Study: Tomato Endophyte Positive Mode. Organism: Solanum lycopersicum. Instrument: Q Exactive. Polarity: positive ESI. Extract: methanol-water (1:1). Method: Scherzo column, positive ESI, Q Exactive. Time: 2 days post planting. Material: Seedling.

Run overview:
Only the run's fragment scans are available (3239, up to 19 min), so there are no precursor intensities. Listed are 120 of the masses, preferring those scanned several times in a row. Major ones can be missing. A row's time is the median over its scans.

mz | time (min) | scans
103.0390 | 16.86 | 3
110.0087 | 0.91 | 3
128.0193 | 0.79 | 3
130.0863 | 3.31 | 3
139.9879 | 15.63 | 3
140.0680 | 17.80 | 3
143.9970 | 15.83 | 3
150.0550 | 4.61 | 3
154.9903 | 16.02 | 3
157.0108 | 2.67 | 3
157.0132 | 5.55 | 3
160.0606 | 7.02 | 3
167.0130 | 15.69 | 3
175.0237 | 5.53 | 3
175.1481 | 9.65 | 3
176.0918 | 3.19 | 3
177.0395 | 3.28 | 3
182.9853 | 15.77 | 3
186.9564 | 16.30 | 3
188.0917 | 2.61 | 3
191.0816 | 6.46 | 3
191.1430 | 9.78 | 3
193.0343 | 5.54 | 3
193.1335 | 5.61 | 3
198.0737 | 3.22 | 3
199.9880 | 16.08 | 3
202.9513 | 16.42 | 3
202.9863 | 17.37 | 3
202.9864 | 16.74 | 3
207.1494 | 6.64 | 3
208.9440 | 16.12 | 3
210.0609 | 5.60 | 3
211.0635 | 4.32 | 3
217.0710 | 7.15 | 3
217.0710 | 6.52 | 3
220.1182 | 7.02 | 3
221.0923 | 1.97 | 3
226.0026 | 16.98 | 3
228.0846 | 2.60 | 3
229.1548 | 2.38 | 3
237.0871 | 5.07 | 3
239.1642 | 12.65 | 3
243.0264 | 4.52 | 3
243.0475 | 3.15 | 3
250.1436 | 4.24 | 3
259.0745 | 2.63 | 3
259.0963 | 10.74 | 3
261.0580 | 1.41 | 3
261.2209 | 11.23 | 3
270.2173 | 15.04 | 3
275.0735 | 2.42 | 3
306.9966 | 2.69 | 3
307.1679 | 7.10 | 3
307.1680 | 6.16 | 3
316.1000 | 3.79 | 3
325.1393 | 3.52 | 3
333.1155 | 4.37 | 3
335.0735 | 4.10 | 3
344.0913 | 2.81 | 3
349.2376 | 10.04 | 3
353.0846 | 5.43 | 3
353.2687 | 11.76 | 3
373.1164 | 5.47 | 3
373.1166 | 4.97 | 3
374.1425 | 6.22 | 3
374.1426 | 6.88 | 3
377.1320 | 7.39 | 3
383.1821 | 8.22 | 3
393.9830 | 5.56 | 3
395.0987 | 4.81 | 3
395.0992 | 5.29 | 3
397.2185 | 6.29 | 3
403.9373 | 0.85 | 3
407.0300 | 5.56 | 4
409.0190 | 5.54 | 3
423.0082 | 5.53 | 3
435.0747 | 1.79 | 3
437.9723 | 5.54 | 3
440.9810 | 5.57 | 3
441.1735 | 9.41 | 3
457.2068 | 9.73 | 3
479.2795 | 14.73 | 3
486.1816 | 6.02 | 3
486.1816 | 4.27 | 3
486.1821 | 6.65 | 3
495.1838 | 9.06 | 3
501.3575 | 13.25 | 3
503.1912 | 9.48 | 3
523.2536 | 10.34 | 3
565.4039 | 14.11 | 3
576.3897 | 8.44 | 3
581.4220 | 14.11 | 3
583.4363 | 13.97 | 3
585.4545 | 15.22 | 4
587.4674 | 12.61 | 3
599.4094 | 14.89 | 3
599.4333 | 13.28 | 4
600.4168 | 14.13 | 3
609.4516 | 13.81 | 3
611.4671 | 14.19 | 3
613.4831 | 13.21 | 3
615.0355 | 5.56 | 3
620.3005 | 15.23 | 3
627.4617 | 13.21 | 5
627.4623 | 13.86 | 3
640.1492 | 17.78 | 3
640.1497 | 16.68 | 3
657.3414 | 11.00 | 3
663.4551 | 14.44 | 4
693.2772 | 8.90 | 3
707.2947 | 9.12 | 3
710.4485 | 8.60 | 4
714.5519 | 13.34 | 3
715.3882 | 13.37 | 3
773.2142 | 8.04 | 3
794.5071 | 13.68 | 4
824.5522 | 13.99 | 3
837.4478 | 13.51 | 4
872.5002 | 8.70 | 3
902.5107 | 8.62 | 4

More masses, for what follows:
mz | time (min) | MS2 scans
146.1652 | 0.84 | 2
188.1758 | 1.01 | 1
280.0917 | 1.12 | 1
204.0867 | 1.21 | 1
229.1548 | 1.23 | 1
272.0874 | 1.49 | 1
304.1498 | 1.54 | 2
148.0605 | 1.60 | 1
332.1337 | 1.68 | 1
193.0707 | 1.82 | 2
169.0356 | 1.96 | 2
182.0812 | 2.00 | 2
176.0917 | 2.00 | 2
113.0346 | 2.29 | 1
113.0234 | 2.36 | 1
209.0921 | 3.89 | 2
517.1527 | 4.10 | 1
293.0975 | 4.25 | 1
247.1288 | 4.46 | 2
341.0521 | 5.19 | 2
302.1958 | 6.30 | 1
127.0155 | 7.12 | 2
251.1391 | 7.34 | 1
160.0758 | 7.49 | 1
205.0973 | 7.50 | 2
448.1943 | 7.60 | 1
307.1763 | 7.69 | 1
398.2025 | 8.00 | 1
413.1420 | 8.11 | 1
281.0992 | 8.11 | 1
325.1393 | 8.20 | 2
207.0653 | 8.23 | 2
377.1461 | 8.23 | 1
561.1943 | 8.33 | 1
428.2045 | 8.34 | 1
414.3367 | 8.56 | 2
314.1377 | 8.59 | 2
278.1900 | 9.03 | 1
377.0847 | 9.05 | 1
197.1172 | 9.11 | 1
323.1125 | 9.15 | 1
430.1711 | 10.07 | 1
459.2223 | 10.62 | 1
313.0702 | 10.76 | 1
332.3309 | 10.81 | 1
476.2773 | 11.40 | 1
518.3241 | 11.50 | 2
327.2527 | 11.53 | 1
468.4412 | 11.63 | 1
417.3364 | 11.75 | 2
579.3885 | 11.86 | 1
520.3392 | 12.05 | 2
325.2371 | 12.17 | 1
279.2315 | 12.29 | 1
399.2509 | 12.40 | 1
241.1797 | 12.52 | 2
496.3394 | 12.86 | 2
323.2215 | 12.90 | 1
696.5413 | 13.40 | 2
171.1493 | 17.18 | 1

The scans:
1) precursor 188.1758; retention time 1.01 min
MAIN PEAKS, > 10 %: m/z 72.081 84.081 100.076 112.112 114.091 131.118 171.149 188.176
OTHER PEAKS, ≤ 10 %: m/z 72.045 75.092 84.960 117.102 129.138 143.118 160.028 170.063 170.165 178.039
Putatively N8-Acetylspermidine (C9H21N3O, [M+H]+): N(CCCCNCCCN)=C(C)O Alternative with the same formula: N1-Acetylspermidine (CC(=O)NCCCNCCCCN).
Peaks: 188.176: C9H22N3O+ (precursor) | 171.149: C9H19N2O+ loss of NH3 | 170.165: C9H20N3+ loss of H2O | 143.118: C7H15N2O+ loss of C2H7N | 131.118: C6H15N2O+ loss of C3H7N | 129.138: C7H17N2+ loss of C2H5NO | 114.091: C6H12NO+ loss of C3H10N2 | 112.112: C7H14N+ loss of C2H8N2O | 100.076: C5H10NO+ loss of C4H12N2 | 84.081: C5H10N+ loss of C4H12N2O | 72.081: C4H10N+ loss of C5H12N2O | 72.045: C3H6NO+ loss of C6H16N2

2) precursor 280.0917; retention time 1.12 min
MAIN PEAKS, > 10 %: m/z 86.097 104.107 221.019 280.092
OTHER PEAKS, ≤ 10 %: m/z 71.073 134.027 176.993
Glycero-3-phosphocholine, C[N+](C)(C)CCOP(=O)([O-])OCC(O)CO; C8H20NO6P, [M+Na]+. No standard was run.
Possible structures for C8H20NO6P [M+Na]+ (probability): Glycero-3-phosphocholine, C[N+](C)(C)CCOP(=O)([O-])OCC(O)CO (0.98) | not listed (0.02)
Peaks: 280.092: C8H20NNaO6P+ (precursor) | 221.019: C5H11NaO6P+ loss of C3H9N | 104.107: C5H14NO+ choline | 86.097: C5H12N+ loss of C3H8NaO6P

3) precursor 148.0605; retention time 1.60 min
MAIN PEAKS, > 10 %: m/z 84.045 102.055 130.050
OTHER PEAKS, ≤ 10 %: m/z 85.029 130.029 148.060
glutamic acid, NC(CCC(=O)O)C(=O)O; C5H9NO4, [M+H]+. No standard was run. Likely class: Carboxylic acids and derivatives.
Possible structures for C5H9NO4 [M+H]+ (probability): glutamic acid, NC(CCC(=O)O)C(=O)O (0.94) | not listed (0.06)
Peaks: 148.060: C5H10NO4+ (precursor) | 130.050: C5H8NO3+ loss of H2O | 102.055: C4H8NO2+ loss of CH2O2 | 84.045: C4H6NO+ loss of CH2O2 + H2O

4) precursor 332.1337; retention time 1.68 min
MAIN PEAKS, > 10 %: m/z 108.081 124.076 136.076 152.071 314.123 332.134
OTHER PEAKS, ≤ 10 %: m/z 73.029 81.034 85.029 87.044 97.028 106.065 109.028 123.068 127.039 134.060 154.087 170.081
[M+H]+ of C14H21NO8; a weak lead is Pyridoxine + O-Hex, Cc1ncc(COC2OC(CO)C(O)C(O)C2O)c(CO)c1O or something close to it.
Possible structures for C14H21NO8 [M+H]+ (probability): Pyridoxine + O-Hex, Cc1ncc(COC2OC(CO)C(O)C(O)C2O)c(CO)c1O (0.24) | Cc1ncc(COCC2OC(O)C(O)C(O)C2O)c(CO)c1O (0.06) | Cc1ncc(COC2(CO)OC(CO)C(O)C2O)c(CO)c1O (0.04) | not listed (0.66)
Peaks: 332.134: C14H22NO8+ (precursor) | 314.123: C14H20NO7+ loss of H2O | 170.081: C8H12NO3+ loss of C6H10O5 | 152.071: C8H10NO2+ loss of C6H12O6 | 136.076: C8H10NO+ loss of C6H12O7 | 134.060: C8H8NO+ loss of C6H14O7 | 124.076: C7H10NO+ | 108.081: C7H10N+ | 85.029: C4H5O2+

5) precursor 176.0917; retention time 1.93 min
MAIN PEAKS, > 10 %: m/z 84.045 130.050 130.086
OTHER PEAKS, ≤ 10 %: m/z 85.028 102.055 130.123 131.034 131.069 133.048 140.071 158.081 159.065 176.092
Likely Poly(gamma-ethyl L-glutamate), CCOC(=O)CCC(N)C(=O)O (C7H13NO4, [M+H]+). Likely class: Carboxylic acids and derivatives.
Possible structures for C7H13NO4 [M+H]+ (probability): Poly(gamma-ethyl L-glutamate), CCOC(=O)CCC(N)C(=O)O (0.77) | not listed (0.23)
Peaks: 176.092: C7H14NO4+ (precursor) | 159.065: C7H11O4+ loss of NH3 | 131.034: C5H7O4+ loss of C2H7N | 130.086: C6H12NO2+ loss of CH2O2 | 130.050: C5H8NO3+ loss of C2H6O | 85.028: C4H5O2+ loss of C3H9NO2 | 84.045: C4H6NO+ loss of C3H8O3

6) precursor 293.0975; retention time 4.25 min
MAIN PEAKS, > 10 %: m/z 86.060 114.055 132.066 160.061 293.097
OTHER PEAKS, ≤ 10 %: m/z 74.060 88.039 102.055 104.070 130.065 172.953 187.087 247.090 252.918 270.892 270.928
Neutral formula C10H16N2O8 ([M+H]+); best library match EDTA, SMILES O=C(O)CN(CCN(CC(=O)O)CC(=O)O)CC(=O)O.
Peaks: 293.097: C10H17N2O8+ (precursor) | 160.061: C6H10NO4+ loss of C4H7NO4 | 132.066: C5H10NO3+ loss of C5H7NO5 | 114.055: C5H8NO2+ loss of C5H9NO6 | 104.070: C4H10NO2+ loss of C6H7NO6 | 102.055: C4H8NO2+ loss of C6H9NO6 | 88.039: C3H6NO2+ | 86.060: C4H8NO+ | 74.060: C3H8NO+

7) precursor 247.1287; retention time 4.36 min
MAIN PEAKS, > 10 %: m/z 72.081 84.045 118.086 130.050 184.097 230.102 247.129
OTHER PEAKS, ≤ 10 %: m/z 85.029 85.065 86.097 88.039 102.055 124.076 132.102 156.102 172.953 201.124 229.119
Likely gamma-glutamylvaline, CC(C)C(NC(=O)CCC(N)C(=O)O)C(=O)O (C10H18N2O5, [M+H]+). Likely class: Carboxylic acids and derivatives.
Possible structures for C10H18N2O5 [M+H]+ (probability): gamma-glutamylvaline, CC(C)C(NC(=O)CCC(N)C(=O)O)C(=O)O (0.71) | 2-amino-5-[[(1S)-1-carboxybutyl]amino]-5-oxopentanoic acid, CCCC(NC(=O)CCC(N)C(=O)O)C(=O)O (0.04) | not listed (0.25)
Peaks: 247.129: C10H19N2O5+ (precursor) | 230.102: C10H16NO5+ loss of NH3 | 184.097: C9H14NO3+ loss of CH5NO2 | 156.102: C8H14NO2+ loss of C2H5NO3 | 130.050: C5H8NO3+ loss of C5H11NO2 | 118.086: C5H12NO2+ loss of C5H7NO3 | 84.045: C4H6NO+ loss of C6H13NO4 | 72.081: C4H10N+ valine immonium

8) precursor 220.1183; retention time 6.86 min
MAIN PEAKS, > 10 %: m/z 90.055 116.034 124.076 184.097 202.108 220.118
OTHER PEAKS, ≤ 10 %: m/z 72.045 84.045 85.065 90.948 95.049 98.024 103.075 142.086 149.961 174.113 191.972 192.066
Putatively pantothenic acid (C9H17NO5, [M+H]+): OC(C(=O)NCCC(=O)O)C(C)(C)CO.
Peaks: 220.118: C9H18NO5+ (precursor) | 202.108: C9H16NO4+ loss of H2O | 184.097: C9H14NO3+ loss of 2 H2O | 174.113: C8H16NO3+ loss of CH2O2 | 142.086: C7H12NO2+ loss of C2H6O3 | 124.076: C7H10NO+ | 116.034: C4H6NO3+ loss of C5H12O2 | 103.075: C5H11O2+ loss of C4H7NO3 | 98.024: C4H4NO2+ | 95.049: C6H7O+ | 90.055: C3H8NO2+ loss of C6H10O3 | 85.065: C5H9O+ loss of C4H9NO4 | 72.045: C3H6NO+ loss of C6H12O4

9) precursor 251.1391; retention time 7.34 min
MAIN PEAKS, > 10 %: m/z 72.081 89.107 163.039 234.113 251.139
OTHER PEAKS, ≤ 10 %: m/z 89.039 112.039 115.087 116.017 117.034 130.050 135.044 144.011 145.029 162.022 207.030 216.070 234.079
[M+H]+ of C13H18N2O3. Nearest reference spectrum Caffeoyl putrescin, NCCCCNC(=O)C=Cc1ccc(O)c(O)c1; the fit is partial, so an isomer is as likely.
Peaks: 251.139: C13H19N2O3+ (precursor) | 234.113: C13H16NO3+ loss of NH3 | 163.039: C9H7O3+ loss of C4H12N2 | 135.044: C8H7O2+ loss of C5H12N2O | 117.034: C8H5O+ loss of C5H14N2O2 | 115.087: C5H11N2O+ loss of C8H8O2 | 89.107: C4H13N2+ loss of C9H6O3 | 89.039: C7H5+ loss of C6H14N2O3 | 72.081: C4H10N+ loss of C9H9NO3

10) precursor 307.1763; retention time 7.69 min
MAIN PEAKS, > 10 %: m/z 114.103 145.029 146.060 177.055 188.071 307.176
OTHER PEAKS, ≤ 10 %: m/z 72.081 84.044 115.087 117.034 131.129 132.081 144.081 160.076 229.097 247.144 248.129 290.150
Likely Feruloyl agmatine, COc1cc(C=CC(=O)NCCCCNC(=N)N)ccc1O (C15H22N4O3, [M+H]+).
Possible structures for C15H22N4O3 [M+H]+ (probability): Feruloyl agmatine, COc1cc(C=CC(=O)NCCCCNC(=N)N)ccc1O (0.76) | not listed (0.24)
Peaks: 307.176: C15H23N4O3+ (precursor) | 290.150: C15H20N3O3+ loss of NH3 | 247.144: C14H19N2O2+ loss of CH4N2O | 188.071: C11H10NO2+ loss of C4H13N3O | 177.055: C10H9O3+ feruloyl acylium | 146.060: C9H8NO+ loss of C6H15N3O2 | 145.029: C9H5O2+ loss of C6H18N4O | 132.081: C9H10N+ loss of C6H13N3O3 | 131.129: C5H15N4+ loss of C10H8O3 | 117.034: C8H5O+ loss of C7H18N4O2 | 114.103: C5H12N3+ loss of C10H11NO3 | 72.081: C4H10N+

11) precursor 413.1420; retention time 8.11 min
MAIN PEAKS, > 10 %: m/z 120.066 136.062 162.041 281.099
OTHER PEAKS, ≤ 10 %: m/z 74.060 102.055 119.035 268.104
Putatively N6-Threonylcarbamoyladenosine (C15H20N6O8, [M+H]+): CC(O)C(NC(=O)Nc1ncnc2c1ncn2C1OC(CO)C(O)C1O)C(=O)O.
Peaks: 281.099: C10H13N6O4+ loss of C5H8O4 | 162.041: C6H4N5O+ | 136.062: C5H6N5+ protonated adenine | 120.066: C4H10NO3+ | 119.035: C5H3N4+ | 102.055: C4H8NO2+ | 74.060: C3H8NO+

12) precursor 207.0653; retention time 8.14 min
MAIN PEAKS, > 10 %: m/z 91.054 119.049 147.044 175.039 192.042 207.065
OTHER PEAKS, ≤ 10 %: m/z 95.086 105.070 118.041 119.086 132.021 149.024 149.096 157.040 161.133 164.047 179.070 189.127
[M+H-H2O]+, C11H12O5, COc1cc(C=CC(=O)O)cc(OC)c1O, Sinapic acid [level 2].
Peaks: 207.065: C11H11O4+ (precursor) | 192.042: C10H8O4+• | 179.070: C10H11O3+ loss of CO | 175.039: C10H7O3+ loss of CH4O | 149.024: C8H5O3+ loss of C3H6O | 147.044: C9H7O2+ coumaroyl acylium | 119.049: C8H7O+ loss of C3H4O3 | 91.054: C7H7+ benzyl/tropylium

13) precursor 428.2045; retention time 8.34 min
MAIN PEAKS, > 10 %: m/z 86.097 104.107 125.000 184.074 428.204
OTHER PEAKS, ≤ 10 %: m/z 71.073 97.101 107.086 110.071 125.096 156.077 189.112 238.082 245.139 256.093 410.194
Probably LPC 9:1;O2, C17H34NO9P, as [M+H]+.
Peaks: 428.204: C17H35NO9P+ (precursor) | 410.194: C17H33NO8P+ loss of H2O | 184.074: C5H15NO4P+ | 125.000: C2H6O4P+ | 104.107: C5H14NO+ | 86.097: C5H12N+

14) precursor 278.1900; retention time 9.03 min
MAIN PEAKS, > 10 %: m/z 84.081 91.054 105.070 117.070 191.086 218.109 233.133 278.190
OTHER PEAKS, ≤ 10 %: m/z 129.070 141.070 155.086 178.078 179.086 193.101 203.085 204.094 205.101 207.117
Putatively Amitriptyline (C20H23N, [M+H]+): CN(C)CCC=C1c2ccccc2CCc2ccccc21.
Peaks: 278.190: C20H24N+ (precursor) | 233.133: C18H17+ loss of C2H7N | 218.109: C17H14+• | 207.117: C16H15+ loss of C4H9N | 205.101: C16H13+ loss of C4H11N | 204.094: C16H12+• | 193.101: C15H13+ loss of C5H11N | 191.086: C15H11+ loss of C5H13N | 179.086: C14H11+ loss of C6H13N | 178.078: C14H10+• | 155.086: C12H11+ loss of C8H13N | 141.070: C11H9+ loss of C9H15N | 129.070: C10H9+ loss of C10H15N | 117.070: C9H9+ loss of C11H15N | 105.070: C8H9+ loss of C12H15N | 91.054: C7H7+ benzyl/tropylium | 84.081: C5H10N+ loss of C15H14

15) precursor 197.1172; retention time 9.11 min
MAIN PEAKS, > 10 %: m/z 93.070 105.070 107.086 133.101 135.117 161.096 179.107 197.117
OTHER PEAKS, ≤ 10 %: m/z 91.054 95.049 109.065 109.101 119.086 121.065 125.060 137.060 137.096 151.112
[M+H]+ of Loliolide (C11H16O3); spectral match. CC1(C)CC(O)CC2(C)OC(=O)C=C12.
Peaks: 197.117: C11H17O3+ (precursor) | 179.107: C11H15O2+ loss of H2O | 161.096: C11H13O+ loss of 2 H2O | 151.112: C10H15O+ loss of CH2O2 | 137.096: C9H13O+ loss of C2H4O2 | 137.060: C8H9O2+ loss of C3H8O | 135.117: C10H15+ loss of CH2O3 | 133.101: C10H13+ loss of CH2O2 + H2O | 121.065: C8H9O+ loss of C3H8O2 | 119.086: C9H11+ loss of C2H6O3 | 109.101: C8H13+ loss of C3H4O3 | 109.065: C7H9O+ loss of C4H8O2 | 107.086: C8H11+ loss of C3H6O3 | 105.070: C8H9+ loss of C3H8O3 | 95.049: C6H7O+ loss of C5H10O2 | 93.070: C7H9+ loss of C4H8O3 | 91.054: C7H7+ loss of C4H10O3

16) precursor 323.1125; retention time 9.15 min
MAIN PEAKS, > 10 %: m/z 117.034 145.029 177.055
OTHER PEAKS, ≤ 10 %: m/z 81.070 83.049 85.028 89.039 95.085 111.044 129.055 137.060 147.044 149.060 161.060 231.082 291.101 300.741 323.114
[M+H-H2O]+ of C16H20O8; a weak lead is COc1cc(C=CC(=O)OC2C(C)OC(O)C(O)C2O)ccc1O or something close to it.
Possible structures for C16H20O8 [M+H-H2O]+ (probability): COc1cc(C=CC(=O)OC2C(C)OC(O)C(O)C2O)ccc1O (0.23) | COc1cc(C=CC(=O)OC2C(O)C(C)OC(O)C2O)ccc1O (0.06) | COc1cc(C=CC(=O)OC2C(O)OC(C)C(O)C2O)ccc1O (0.06) | not listed (0.65)
Peaks: 323.114: C16H19O7+ (precursor) | 177.055: C10H9O3+ loss of C6H10O4 | 149.060: C9H9O2+ loss of C7H10O5 | 147.044: C9H7O2+ loss of C7H12O5 | 145.029: C9H5O2+ loss of C7H14O5 | 117.034: C8H5O+ | 111.044: C6H7O2+ | 83.049: C5H7O+

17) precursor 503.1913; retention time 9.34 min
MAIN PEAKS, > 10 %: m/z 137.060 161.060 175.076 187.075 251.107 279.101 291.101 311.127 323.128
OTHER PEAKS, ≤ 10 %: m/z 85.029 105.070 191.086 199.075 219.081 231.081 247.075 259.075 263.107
Putatively Dehydrodiconiferyl alcohol 4-O-beta-D-glucopyranoside (C26H32O11, [M+H-H2O]+): COc1cc(C2Oc3c(OC)cc(C=CCO)cc3C2CO)ccc1OC1OC(CO)C(O)C(O)C1O Isomers are not excluded.
Peaks: 323.128: C20H19O4+ loss of C6H12O6 | 311.127: C19H19O4+ loss of C7H12O6 | 291.101: C19H15O3+ | 279.101: C18H15O3+ | 263.107: C18H15O2+ | 259.075: C18H11O2+ | 251.107: C17H15O2+ | 247.075: C17H11O2+ | 231.081: C17H11O+ | 219.081: C16H11O+ | 199.075: C13H11O2+ | 191.086: C15H11+ | 187.075: C12H11O2+ | 175.076: C11H11O2+ | 161.060: C10H9O2+ | 137.060: C8H9O2+ | 105.070: C8H9+ | 85.029: C4H5O2+

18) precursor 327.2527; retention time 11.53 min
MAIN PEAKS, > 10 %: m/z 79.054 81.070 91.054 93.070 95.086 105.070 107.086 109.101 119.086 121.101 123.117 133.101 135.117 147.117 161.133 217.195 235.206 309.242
A weak lead: MG 16:2, C19H34O4, [M+H]+.
Peaks: 309.242: C19H33O3+ loss of H2O | 235.206: C16H27O+ loss of C3H8O3 | 217.195: C16H25+ | 161.133: C12H17+ | 147.117: C11H15+ | 135.117: C10H15+ loss of C9H20O4 | 133.101: C10H13+ | 123.117: C9H15+ | 121.101: C9H13+ | 119.086: C9H11+ | 109.101: C8H13+ | 107.086: C8H11+ | 105.070: C8H9+ | 95.086: C7H11+ | 93.070: C7H9+ | 91.054: C7H7+ | 81.070: C6H9+ | 79.054: C6H7+

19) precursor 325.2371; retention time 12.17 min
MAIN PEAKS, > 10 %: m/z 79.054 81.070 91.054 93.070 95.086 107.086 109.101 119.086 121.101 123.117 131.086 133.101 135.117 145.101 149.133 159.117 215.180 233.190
Probably MG 16:3, C19H32O4, as [M+H]+.
Peaks: 233.190: C16H25O+ loss of C3H8O3 | 215.180: C16H23+ | 159.117: C12H15+ | 149.133: C11H17+ loss of C8H16O4 | 145.101: C11H13+ | 135.117: C10H15+ loss of C9H18O4 | 133.101: C10H13+ loss of C9H20O4 | 131.086: C10H11+ | 123.117: C9H15+ | 121.101: C9H13+ | 119.086: C9H11+ | 109.101: C8H13+ | 107.086: C8H11+ | 95.086: C7H11+ | 93.070: C7H9+ | 91.054: C7H7+ | 81.070: C6H9+ | 79.054: C6H7+

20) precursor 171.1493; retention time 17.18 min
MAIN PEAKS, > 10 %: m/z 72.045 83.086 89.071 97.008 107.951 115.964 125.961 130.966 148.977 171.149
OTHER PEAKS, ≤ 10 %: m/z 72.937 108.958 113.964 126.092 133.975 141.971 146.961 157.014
[M+H]+ of C9H18N2O; a weak lead is 3-Cyclohexyl-1,1-dimethylurea, CN(C)C(=O)NC1CCCCC1 or something close to it.
Possible structures for C9H18N2O [M+H]+ (probability): 3-Cyclohexyl-1,1-dimethylurea, CN(C)C(=O)NC1CCCCC1 (0.33) | not listed (0.67)
Peaks: 171.149: C9H19N2O+ (precursor) | 89.071: C3H9N2O+ loss of C6H10 | 83.086: C6H11+ loss of C3H8N2O | 72.045: C3H6NO+ loss of C6H13N

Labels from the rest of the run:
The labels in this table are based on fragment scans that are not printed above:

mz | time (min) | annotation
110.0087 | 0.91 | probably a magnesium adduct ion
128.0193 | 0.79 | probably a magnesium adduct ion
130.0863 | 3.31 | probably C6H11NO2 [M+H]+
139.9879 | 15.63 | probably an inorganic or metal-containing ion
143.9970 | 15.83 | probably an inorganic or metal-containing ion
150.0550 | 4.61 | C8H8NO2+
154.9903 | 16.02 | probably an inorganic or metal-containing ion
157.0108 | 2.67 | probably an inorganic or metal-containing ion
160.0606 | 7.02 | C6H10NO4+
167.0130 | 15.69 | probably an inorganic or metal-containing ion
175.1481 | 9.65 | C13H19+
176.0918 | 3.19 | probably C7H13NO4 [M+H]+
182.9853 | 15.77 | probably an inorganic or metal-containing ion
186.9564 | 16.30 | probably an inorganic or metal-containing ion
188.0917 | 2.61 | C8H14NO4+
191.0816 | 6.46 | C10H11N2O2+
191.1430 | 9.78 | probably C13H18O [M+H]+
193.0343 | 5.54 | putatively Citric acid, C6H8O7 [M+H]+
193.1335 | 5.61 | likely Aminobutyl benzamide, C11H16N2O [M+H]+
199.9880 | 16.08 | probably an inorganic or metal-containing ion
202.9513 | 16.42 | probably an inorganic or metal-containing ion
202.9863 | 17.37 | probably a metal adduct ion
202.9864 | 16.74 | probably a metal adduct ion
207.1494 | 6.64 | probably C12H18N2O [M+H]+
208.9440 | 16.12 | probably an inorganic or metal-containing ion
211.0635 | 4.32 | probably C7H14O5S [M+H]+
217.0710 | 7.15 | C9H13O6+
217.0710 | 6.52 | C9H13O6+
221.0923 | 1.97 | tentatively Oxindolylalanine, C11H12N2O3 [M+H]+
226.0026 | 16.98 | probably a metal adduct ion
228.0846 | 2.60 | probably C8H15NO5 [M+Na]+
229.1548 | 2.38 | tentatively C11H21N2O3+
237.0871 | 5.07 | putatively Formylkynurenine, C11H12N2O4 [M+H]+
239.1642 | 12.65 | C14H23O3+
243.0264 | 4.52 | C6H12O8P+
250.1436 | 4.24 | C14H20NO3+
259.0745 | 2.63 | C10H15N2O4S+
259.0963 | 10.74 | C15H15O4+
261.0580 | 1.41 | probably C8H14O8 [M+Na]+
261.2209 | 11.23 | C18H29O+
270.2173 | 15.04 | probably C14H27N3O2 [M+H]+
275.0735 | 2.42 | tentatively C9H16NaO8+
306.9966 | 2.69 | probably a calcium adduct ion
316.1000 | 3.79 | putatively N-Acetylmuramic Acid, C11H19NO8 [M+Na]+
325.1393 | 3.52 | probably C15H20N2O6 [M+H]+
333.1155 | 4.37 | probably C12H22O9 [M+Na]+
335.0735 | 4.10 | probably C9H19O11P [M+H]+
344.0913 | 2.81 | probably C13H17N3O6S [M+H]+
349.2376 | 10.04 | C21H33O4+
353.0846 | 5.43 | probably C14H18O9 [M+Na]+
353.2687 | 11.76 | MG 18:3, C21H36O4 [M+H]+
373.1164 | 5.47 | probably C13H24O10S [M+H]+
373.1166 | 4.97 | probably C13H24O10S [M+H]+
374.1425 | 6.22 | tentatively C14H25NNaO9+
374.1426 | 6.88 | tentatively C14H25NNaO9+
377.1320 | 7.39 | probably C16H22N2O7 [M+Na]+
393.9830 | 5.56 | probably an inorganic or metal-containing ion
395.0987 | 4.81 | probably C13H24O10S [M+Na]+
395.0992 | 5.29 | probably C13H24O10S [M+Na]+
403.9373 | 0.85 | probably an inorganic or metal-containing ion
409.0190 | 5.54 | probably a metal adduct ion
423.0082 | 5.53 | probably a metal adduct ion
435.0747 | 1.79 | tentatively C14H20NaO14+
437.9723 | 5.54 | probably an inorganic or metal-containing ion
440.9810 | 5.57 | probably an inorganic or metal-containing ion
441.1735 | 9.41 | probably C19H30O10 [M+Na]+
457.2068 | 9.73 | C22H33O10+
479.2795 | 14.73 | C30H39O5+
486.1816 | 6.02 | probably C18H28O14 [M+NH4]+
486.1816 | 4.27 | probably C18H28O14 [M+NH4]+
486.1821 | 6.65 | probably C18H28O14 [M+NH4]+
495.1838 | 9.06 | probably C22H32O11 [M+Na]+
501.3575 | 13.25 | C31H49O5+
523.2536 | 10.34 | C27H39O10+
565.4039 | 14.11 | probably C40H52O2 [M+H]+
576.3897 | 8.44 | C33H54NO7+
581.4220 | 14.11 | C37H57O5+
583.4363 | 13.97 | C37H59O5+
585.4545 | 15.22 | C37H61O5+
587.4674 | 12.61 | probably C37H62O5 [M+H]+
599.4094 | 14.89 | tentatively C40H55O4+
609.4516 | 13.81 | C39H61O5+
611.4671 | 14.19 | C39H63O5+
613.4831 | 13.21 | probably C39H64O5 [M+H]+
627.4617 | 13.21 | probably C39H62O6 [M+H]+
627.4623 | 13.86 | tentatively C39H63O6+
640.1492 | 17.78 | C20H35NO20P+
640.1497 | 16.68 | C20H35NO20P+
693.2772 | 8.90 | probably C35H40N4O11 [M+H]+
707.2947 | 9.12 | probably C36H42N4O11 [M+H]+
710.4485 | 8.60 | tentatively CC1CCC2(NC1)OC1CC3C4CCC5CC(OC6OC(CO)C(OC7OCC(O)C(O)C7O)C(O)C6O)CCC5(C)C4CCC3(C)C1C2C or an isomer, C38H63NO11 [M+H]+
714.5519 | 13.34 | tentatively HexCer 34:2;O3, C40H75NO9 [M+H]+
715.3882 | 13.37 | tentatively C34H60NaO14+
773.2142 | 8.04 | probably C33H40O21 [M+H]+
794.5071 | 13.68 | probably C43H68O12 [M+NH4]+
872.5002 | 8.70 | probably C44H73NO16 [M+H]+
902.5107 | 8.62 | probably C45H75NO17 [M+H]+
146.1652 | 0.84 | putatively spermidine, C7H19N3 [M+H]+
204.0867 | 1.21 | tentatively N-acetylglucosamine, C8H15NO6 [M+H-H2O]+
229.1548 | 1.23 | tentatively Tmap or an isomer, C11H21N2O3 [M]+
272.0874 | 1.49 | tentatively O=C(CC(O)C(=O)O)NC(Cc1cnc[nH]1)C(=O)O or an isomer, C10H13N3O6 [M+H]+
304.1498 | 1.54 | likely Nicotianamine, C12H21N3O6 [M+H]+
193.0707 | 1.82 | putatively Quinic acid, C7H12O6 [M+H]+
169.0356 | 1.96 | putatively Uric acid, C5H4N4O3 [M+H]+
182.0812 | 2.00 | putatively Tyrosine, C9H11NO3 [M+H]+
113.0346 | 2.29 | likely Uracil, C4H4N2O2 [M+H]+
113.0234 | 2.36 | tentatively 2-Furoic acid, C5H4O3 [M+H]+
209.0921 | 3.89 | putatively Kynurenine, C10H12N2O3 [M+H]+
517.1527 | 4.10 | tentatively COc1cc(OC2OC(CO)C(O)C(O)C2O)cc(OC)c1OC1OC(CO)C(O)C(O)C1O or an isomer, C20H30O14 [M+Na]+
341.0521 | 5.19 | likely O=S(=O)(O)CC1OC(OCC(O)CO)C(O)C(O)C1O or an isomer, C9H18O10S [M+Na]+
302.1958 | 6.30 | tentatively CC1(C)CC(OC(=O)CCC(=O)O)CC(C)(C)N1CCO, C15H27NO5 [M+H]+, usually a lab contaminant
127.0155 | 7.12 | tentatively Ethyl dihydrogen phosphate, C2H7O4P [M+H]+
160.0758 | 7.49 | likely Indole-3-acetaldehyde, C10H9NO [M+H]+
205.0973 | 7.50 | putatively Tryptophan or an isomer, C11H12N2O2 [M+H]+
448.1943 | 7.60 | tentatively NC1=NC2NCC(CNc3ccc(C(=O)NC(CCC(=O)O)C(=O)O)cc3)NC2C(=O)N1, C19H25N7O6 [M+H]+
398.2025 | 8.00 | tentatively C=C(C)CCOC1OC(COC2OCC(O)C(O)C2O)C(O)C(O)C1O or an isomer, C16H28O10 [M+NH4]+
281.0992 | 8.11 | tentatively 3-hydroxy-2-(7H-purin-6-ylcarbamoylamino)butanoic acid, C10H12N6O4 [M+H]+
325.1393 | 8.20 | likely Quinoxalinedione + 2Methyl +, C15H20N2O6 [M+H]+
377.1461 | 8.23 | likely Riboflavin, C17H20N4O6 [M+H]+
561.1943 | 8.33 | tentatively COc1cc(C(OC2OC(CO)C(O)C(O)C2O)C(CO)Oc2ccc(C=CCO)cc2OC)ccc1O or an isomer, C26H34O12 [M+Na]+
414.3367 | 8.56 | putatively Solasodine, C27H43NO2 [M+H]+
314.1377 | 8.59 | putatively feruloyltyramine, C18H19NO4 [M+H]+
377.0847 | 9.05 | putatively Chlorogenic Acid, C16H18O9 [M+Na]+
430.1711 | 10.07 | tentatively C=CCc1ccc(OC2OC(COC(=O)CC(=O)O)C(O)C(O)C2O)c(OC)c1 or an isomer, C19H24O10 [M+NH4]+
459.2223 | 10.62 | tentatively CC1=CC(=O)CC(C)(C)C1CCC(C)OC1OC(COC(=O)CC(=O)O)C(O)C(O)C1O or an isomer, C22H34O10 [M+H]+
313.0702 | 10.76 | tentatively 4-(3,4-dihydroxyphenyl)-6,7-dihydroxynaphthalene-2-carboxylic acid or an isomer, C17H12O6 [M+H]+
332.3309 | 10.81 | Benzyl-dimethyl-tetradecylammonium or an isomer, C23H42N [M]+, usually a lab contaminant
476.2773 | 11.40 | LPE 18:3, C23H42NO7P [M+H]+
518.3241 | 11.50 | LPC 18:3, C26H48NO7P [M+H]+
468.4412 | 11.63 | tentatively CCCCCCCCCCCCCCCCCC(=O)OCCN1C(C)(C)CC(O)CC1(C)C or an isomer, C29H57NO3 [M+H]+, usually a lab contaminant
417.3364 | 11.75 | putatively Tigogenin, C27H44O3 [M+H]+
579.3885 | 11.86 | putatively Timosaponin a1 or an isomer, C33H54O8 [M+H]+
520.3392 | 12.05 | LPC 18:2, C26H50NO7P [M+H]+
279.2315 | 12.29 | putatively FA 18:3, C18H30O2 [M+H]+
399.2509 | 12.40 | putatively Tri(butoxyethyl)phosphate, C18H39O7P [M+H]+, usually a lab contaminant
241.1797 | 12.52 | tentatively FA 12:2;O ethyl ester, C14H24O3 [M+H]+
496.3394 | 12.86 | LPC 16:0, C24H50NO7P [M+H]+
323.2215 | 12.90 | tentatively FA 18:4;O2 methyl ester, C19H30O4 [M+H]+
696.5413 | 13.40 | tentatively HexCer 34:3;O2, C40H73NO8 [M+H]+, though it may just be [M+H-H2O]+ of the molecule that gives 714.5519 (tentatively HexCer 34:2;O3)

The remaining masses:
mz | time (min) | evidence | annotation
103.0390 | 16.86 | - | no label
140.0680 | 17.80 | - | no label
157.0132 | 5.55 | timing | probably [M+H-2H2O]+ of the molecule that gives 193.0343 (putatively Citric acid)
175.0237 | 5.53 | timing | probably [M+H-H2O]+ of the molecule that gives 193.0343 (putatively Citric acid)
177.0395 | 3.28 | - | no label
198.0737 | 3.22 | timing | probably [M+Na]+ of the molecule that gives 176.0918 (C7H13NO4)
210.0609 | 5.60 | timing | probably [M+NH4]+ of the molecule that gives 193.0343 (putatively Citric acid)
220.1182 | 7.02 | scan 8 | putatively pantothenic acid, C9H17NO5 [M+H]+
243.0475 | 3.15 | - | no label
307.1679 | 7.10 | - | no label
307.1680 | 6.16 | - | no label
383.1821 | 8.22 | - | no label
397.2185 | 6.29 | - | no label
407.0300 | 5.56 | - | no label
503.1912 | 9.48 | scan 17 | putatively Dehydrodiconiferyl alcohol 4-O-beta-D-glucopyranoside or an isomer, C26H32O11 [M+H-H2O]+
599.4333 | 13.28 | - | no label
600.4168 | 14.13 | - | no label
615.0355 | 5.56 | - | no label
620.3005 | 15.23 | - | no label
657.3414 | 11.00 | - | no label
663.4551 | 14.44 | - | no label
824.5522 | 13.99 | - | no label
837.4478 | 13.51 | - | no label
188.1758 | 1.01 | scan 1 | putatively N8-Acetylspermidine or an isomer, C9H21N3O [M+H]+
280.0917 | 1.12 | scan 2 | Glycero-3-phosphocholine, C8H20NO6P [M+Na]+
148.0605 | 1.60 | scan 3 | glutamic acid, C5H9NO4 [M+H]+
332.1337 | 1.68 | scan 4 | tentatively Pyridoxine + O-Hex or an isomer, C14H21NO8 [M+H]+
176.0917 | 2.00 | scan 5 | likely Poly(gamma-ethyl L-glutamate), C7H13NO4 [M+H]+
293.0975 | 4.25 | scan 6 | putatively EDTA, C10H16N2O8 [M+H]+, usually a lab contaminant
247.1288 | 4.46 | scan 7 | likely gamma-glutamylvaline, C10H18N2O5 [M+H]+
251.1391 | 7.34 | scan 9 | tentatively Caffeoyl putrescin or an isomer, C13H18N2O3 [M+H]+
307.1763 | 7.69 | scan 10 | likely Feruloyl agmatine, C15H22N4O3 [M+H]+
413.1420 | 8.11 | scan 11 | putatively N6-Threonylcarbamoyladenosine, C15H20N6O8 [M+H]+
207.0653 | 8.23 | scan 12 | putatively Sinapic acid, C11H12O5 [M+H-H2O]+
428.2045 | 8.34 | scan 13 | likely LPC 9:1;O2, C17H34NO9P [M+H]+
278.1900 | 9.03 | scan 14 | putatively Amitriptyline, C20H23N [M+H]+
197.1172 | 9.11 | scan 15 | putatively Loliolide, C11H16O3 [M+H]+
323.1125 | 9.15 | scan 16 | tentatively COc1cc(C=CC(=O)OC2C(C)OC(O)C(O)C2O)ccc1O or an isomer, C16H20O8 [M+H-H2O]+
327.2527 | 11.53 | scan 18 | tentatively MG 16:2, C19H34O4 [M+H]+
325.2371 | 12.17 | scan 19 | likely MG 16:3, C19H32O4 [M+H]+
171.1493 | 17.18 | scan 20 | tentatively 3-Cyclohexyl-1,1-dimethylurea or an isomer, C9H18N2O [M+H]+

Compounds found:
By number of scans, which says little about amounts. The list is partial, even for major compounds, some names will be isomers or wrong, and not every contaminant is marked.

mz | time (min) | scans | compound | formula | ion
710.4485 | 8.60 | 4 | tentatively CC1CCC2(NC1)OC1CC3C4CCC5CC(OC6OC(CO)C(OC7OCC(O)C(O)C7O)C(O)C6O)CCC5(C)C4CCC3(C)C1C2C or an isomer | C38H63NO11 | [M+H]+
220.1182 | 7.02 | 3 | putatively pantothenic acid | C9H17NO5 | [M+H]+
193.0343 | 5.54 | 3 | putatively Citric acid | C6H8O7 | [M+H]+
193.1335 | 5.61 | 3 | likely Aminobutyl benzamide | C11H16N2O | [M+H]+
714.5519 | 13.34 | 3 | tentatively HexCer 34:2;O3 | C40H75NO9 | [M+H]+
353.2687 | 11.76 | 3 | MG 18:3 | C21H36O4 | [M+H]+
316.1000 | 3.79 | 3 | putatively N-Acetylmuramic Acid | C11H19NO8 | [M+Na]+
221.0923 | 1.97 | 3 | tentatively Oxindolylalanine | C11H12N2O3 | [M+H]+
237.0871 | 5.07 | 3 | putatively Formylkynurenine | C11H12N2O4 | [M+H]+
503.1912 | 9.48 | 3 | putatively Dehydrodiconiferyl alcohol 4-O-beta-D-glucopyranoside or an isomer | C26H32O11 | [M+H-H2O]+
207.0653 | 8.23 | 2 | putatively Sinapic acid | C11H12O5 | [M+H-H2O]+
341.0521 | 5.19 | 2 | likely O=S(=O)(O)CC1OC(OCC(O)CO)C(O)C(O)C1O or an isomer | C9H18O10S | [M+Na]+
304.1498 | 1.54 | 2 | likely Nicotianamine | C12H21N3O6 | [M+H]+
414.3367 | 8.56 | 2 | putatively Solasodine | C27H43NO2 | [M+H]+
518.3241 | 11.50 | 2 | LPC 18:3 | C26H48NO7P | [M+H]+
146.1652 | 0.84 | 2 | putatively spermidine | C7H19N3 | [M+H]+
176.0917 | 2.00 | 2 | likely Poly(gamma-ethyl L-glutamate) | C7H13NO4 | [M+H]+
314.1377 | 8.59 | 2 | putatively feruloyltyramine | C18H19NO4 | [M+H]+
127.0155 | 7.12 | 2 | tentatively Ethyl dihydrogen phosphate | C2H7O4P | [M+H]+
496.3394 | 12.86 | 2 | LPC 16:0 | C24H50NO7P | [M+H]+
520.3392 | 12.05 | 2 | LPC 18:2 | C26H50NO7P | [M+H]+
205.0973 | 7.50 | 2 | putatively Tryptophan or an isomer | C11H12N2O2 | [M+H]+
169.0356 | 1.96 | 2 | putatively Uric acid | C5H4N4O3 | [M+H]+
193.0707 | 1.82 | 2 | putatively Quinic acid | C7H12O6 | [M+H]+
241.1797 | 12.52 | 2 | tentatively FA 12:2;O ethyl ester | C14H24O3 | [M+H]+
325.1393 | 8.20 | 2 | likely Quinoxalinedione + 2Methyl + | C15H20N2O6 | [M+H]+
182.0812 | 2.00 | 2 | putatively Tyrosine | C9H11NO3 | [M+H]+
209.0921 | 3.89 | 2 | putatively Kynurenine | C10H12N2O3 | [M+H]+
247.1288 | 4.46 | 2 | likely gamma-glutamylvaline | C10H18N2O5 | [M+H]+
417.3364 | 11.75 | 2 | putatively Tigogenin | C27H44O3 | [M+H]+
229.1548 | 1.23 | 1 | tentatively Tmap or an isomer | C11H21N2O3 | [M]+
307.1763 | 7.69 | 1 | likely Feruloyl agmatine | C15H22N4O3 | [M+H]+
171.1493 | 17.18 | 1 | tentatively 3-Cyclohexyl-1,1-dimethylurea or an isomer | C9H18N2O | [M+H]+
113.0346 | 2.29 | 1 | likely Uracil | C4H4N2O2 | [M+H]+
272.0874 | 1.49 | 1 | tentatively O=C(CC(O)C(=O)O)NC(Cc1cnc[nH]1)C(=O)O or an isomer | C10H13N3O6 | [M+H]+
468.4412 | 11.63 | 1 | tentatively CCCCCCCCCCCCCCCCCC(=O)OCCN1C(C)(C)CC(O)CC1(C)C or an isomer, usually a lab contaminant | C29H57NO3 | [M+H]+
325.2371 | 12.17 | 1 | likely MG 16:3 | C19H32O4 | [M+H]+
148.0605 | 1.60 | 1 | glutamic acid | C5H9NO4 | [M+H]+
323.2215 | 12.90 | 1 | tentatively FA 18:4;O2 methyl ester | C19H30O4 | [M+H]+
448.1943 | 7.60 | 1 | tentatively NC1=NC2NCC(CNc3ccc(C(=O)NC(CCC(=O)O)C(=O)O)cc3)NC2C(=O)N1 | C19H25N7O6 | [M+H]+
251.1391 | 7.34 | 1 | tentatively Caffeoyl putrescin or an isomer | C13H18N2O3 | [M+H]+
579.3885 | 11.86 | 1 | putatively Timosaponin a1 or an isomer | C33H54O8 | [M+H]+
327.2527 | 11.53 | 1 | tentatively MG 16:2 | C19H34O4 | [M+H]+
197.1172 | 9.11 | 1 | putatively Loliolide | C11H16O3 | [M+H]+
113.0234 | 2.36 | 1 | tentatively 2-Furoic acid | C5H4O3 | [M+H]+
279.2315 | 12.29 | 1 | putatively FA 18:3 | C18H30O2 | [M+H]+
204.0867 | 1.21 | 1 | tentatively N-acetylglucosamine | C8H15NO6 | [M+H-H2O]+
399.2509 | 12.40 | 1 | putatively Tri(butoxyethyl)phosphate, usually a lab contaminant | C18H39O7P | [M+H]+
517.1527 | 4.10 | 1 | tentatively COc1cc(OC2OC(CO)C(O)C(O)C2O)cc(OC)c1OC1OC(CO)C(O)C(O)C1O or an isomer | C20H30O14 | [M+Na]+
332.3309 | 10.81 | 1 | Benzyl-dimethyl-tetradecylammonium or an isomer, usually a lab contaminant | C23H42N | [M]+
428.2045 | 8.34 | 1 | likely LPC 9:1;O2 | C17H34NO9P | [M+H]+
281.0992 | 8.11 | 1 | tentatively 3-hydroxy-2-(7H-purin-6-ylcarbamoylamino)butanoic acid | C10H12N6O4 | [M+H]+
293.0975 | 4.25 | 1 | putatively EDTA, usually a lab contaminant | C10H16N2O8 | [M+H]+
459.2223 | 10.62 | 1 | tentatively CC1=CC(=O)CC(C)(C)C1CCC(C)OC1OC(COC(=O)CC(=O)O)C(O)C(O)C1O or an isomer | C22H34O10 | [M+H]+
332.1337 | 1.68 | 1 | tentatively Pyridoxine + O-Hex or an isomer | C14H21NO8 | [M+H]+
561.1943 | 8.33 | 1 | tentatively COc1cc(C(OC2OC(CO)C(O)C(O)C2O)C(CO)Oc2ccc(C=CCO)cc2OC)ccc1O or an isomer | C26H34O12 | [M+Na]+
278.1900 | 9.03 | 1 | putatively Amitriptyline | C20H23N | [M+H]+
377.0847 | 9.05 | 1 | putatively Chlorogenic Acid | C16H18O9 | [M+Na]+
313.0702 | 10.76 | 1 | tentatively 4-(3,4-dihydroxyphenyl)-6,7-dihydroxynaphthalene-2-carboxylic acid or an isomer | C17H12O6 | [M+H]+
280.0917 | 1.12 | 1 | Glycero-3-phosphocholine | C8H20NO6P | [M+Na]+
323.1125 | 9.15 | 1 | tentatively COc1cc(C=CC(=O)OC2C(C)OC(O)C(O)C2O)ccc1O or an isomer | C16H20O8 | [M+H-H2O]+
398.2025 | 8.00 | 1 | tentatively C=C(C)CCOC1OC(COC2OCC(O)C(O)C2O)C(O)C(O)C1O or an isomer | C16H28O10 | [M+NH4]+
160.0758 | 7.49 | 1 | likely Indole-3-acetaldehyde | C10H9NO | [M+H]+
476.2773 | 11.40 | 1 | LPE 18:3 | C23H42NO7P | [M+H]+
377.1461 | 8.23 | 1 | likely Riboflavin | C17H20N4O6 | [M+H]+
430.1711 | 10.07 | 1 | tentatively C=CCc1ccc(OC2OC(COC(=O)CC(=O)O)C(O)C(O)C2O)c(OC)c1 or an isomer | C19H24O10 | [M+NH4]+
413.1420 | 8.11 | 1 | putatively N6-Threonylcarbamoyladenosine | C15H20N6O8 | [M+H]+
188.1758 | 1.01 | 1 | putatively N8-Acetylspermidine or an isomer | C9H21N3O | [M+H]+
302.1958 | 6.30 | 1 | tentatively CC1(C)CC(OC(=O)CCC(=O)O)CC(C)(C)N1CCO, usually a lab contaminant | C15H27NO5 | [M+H]+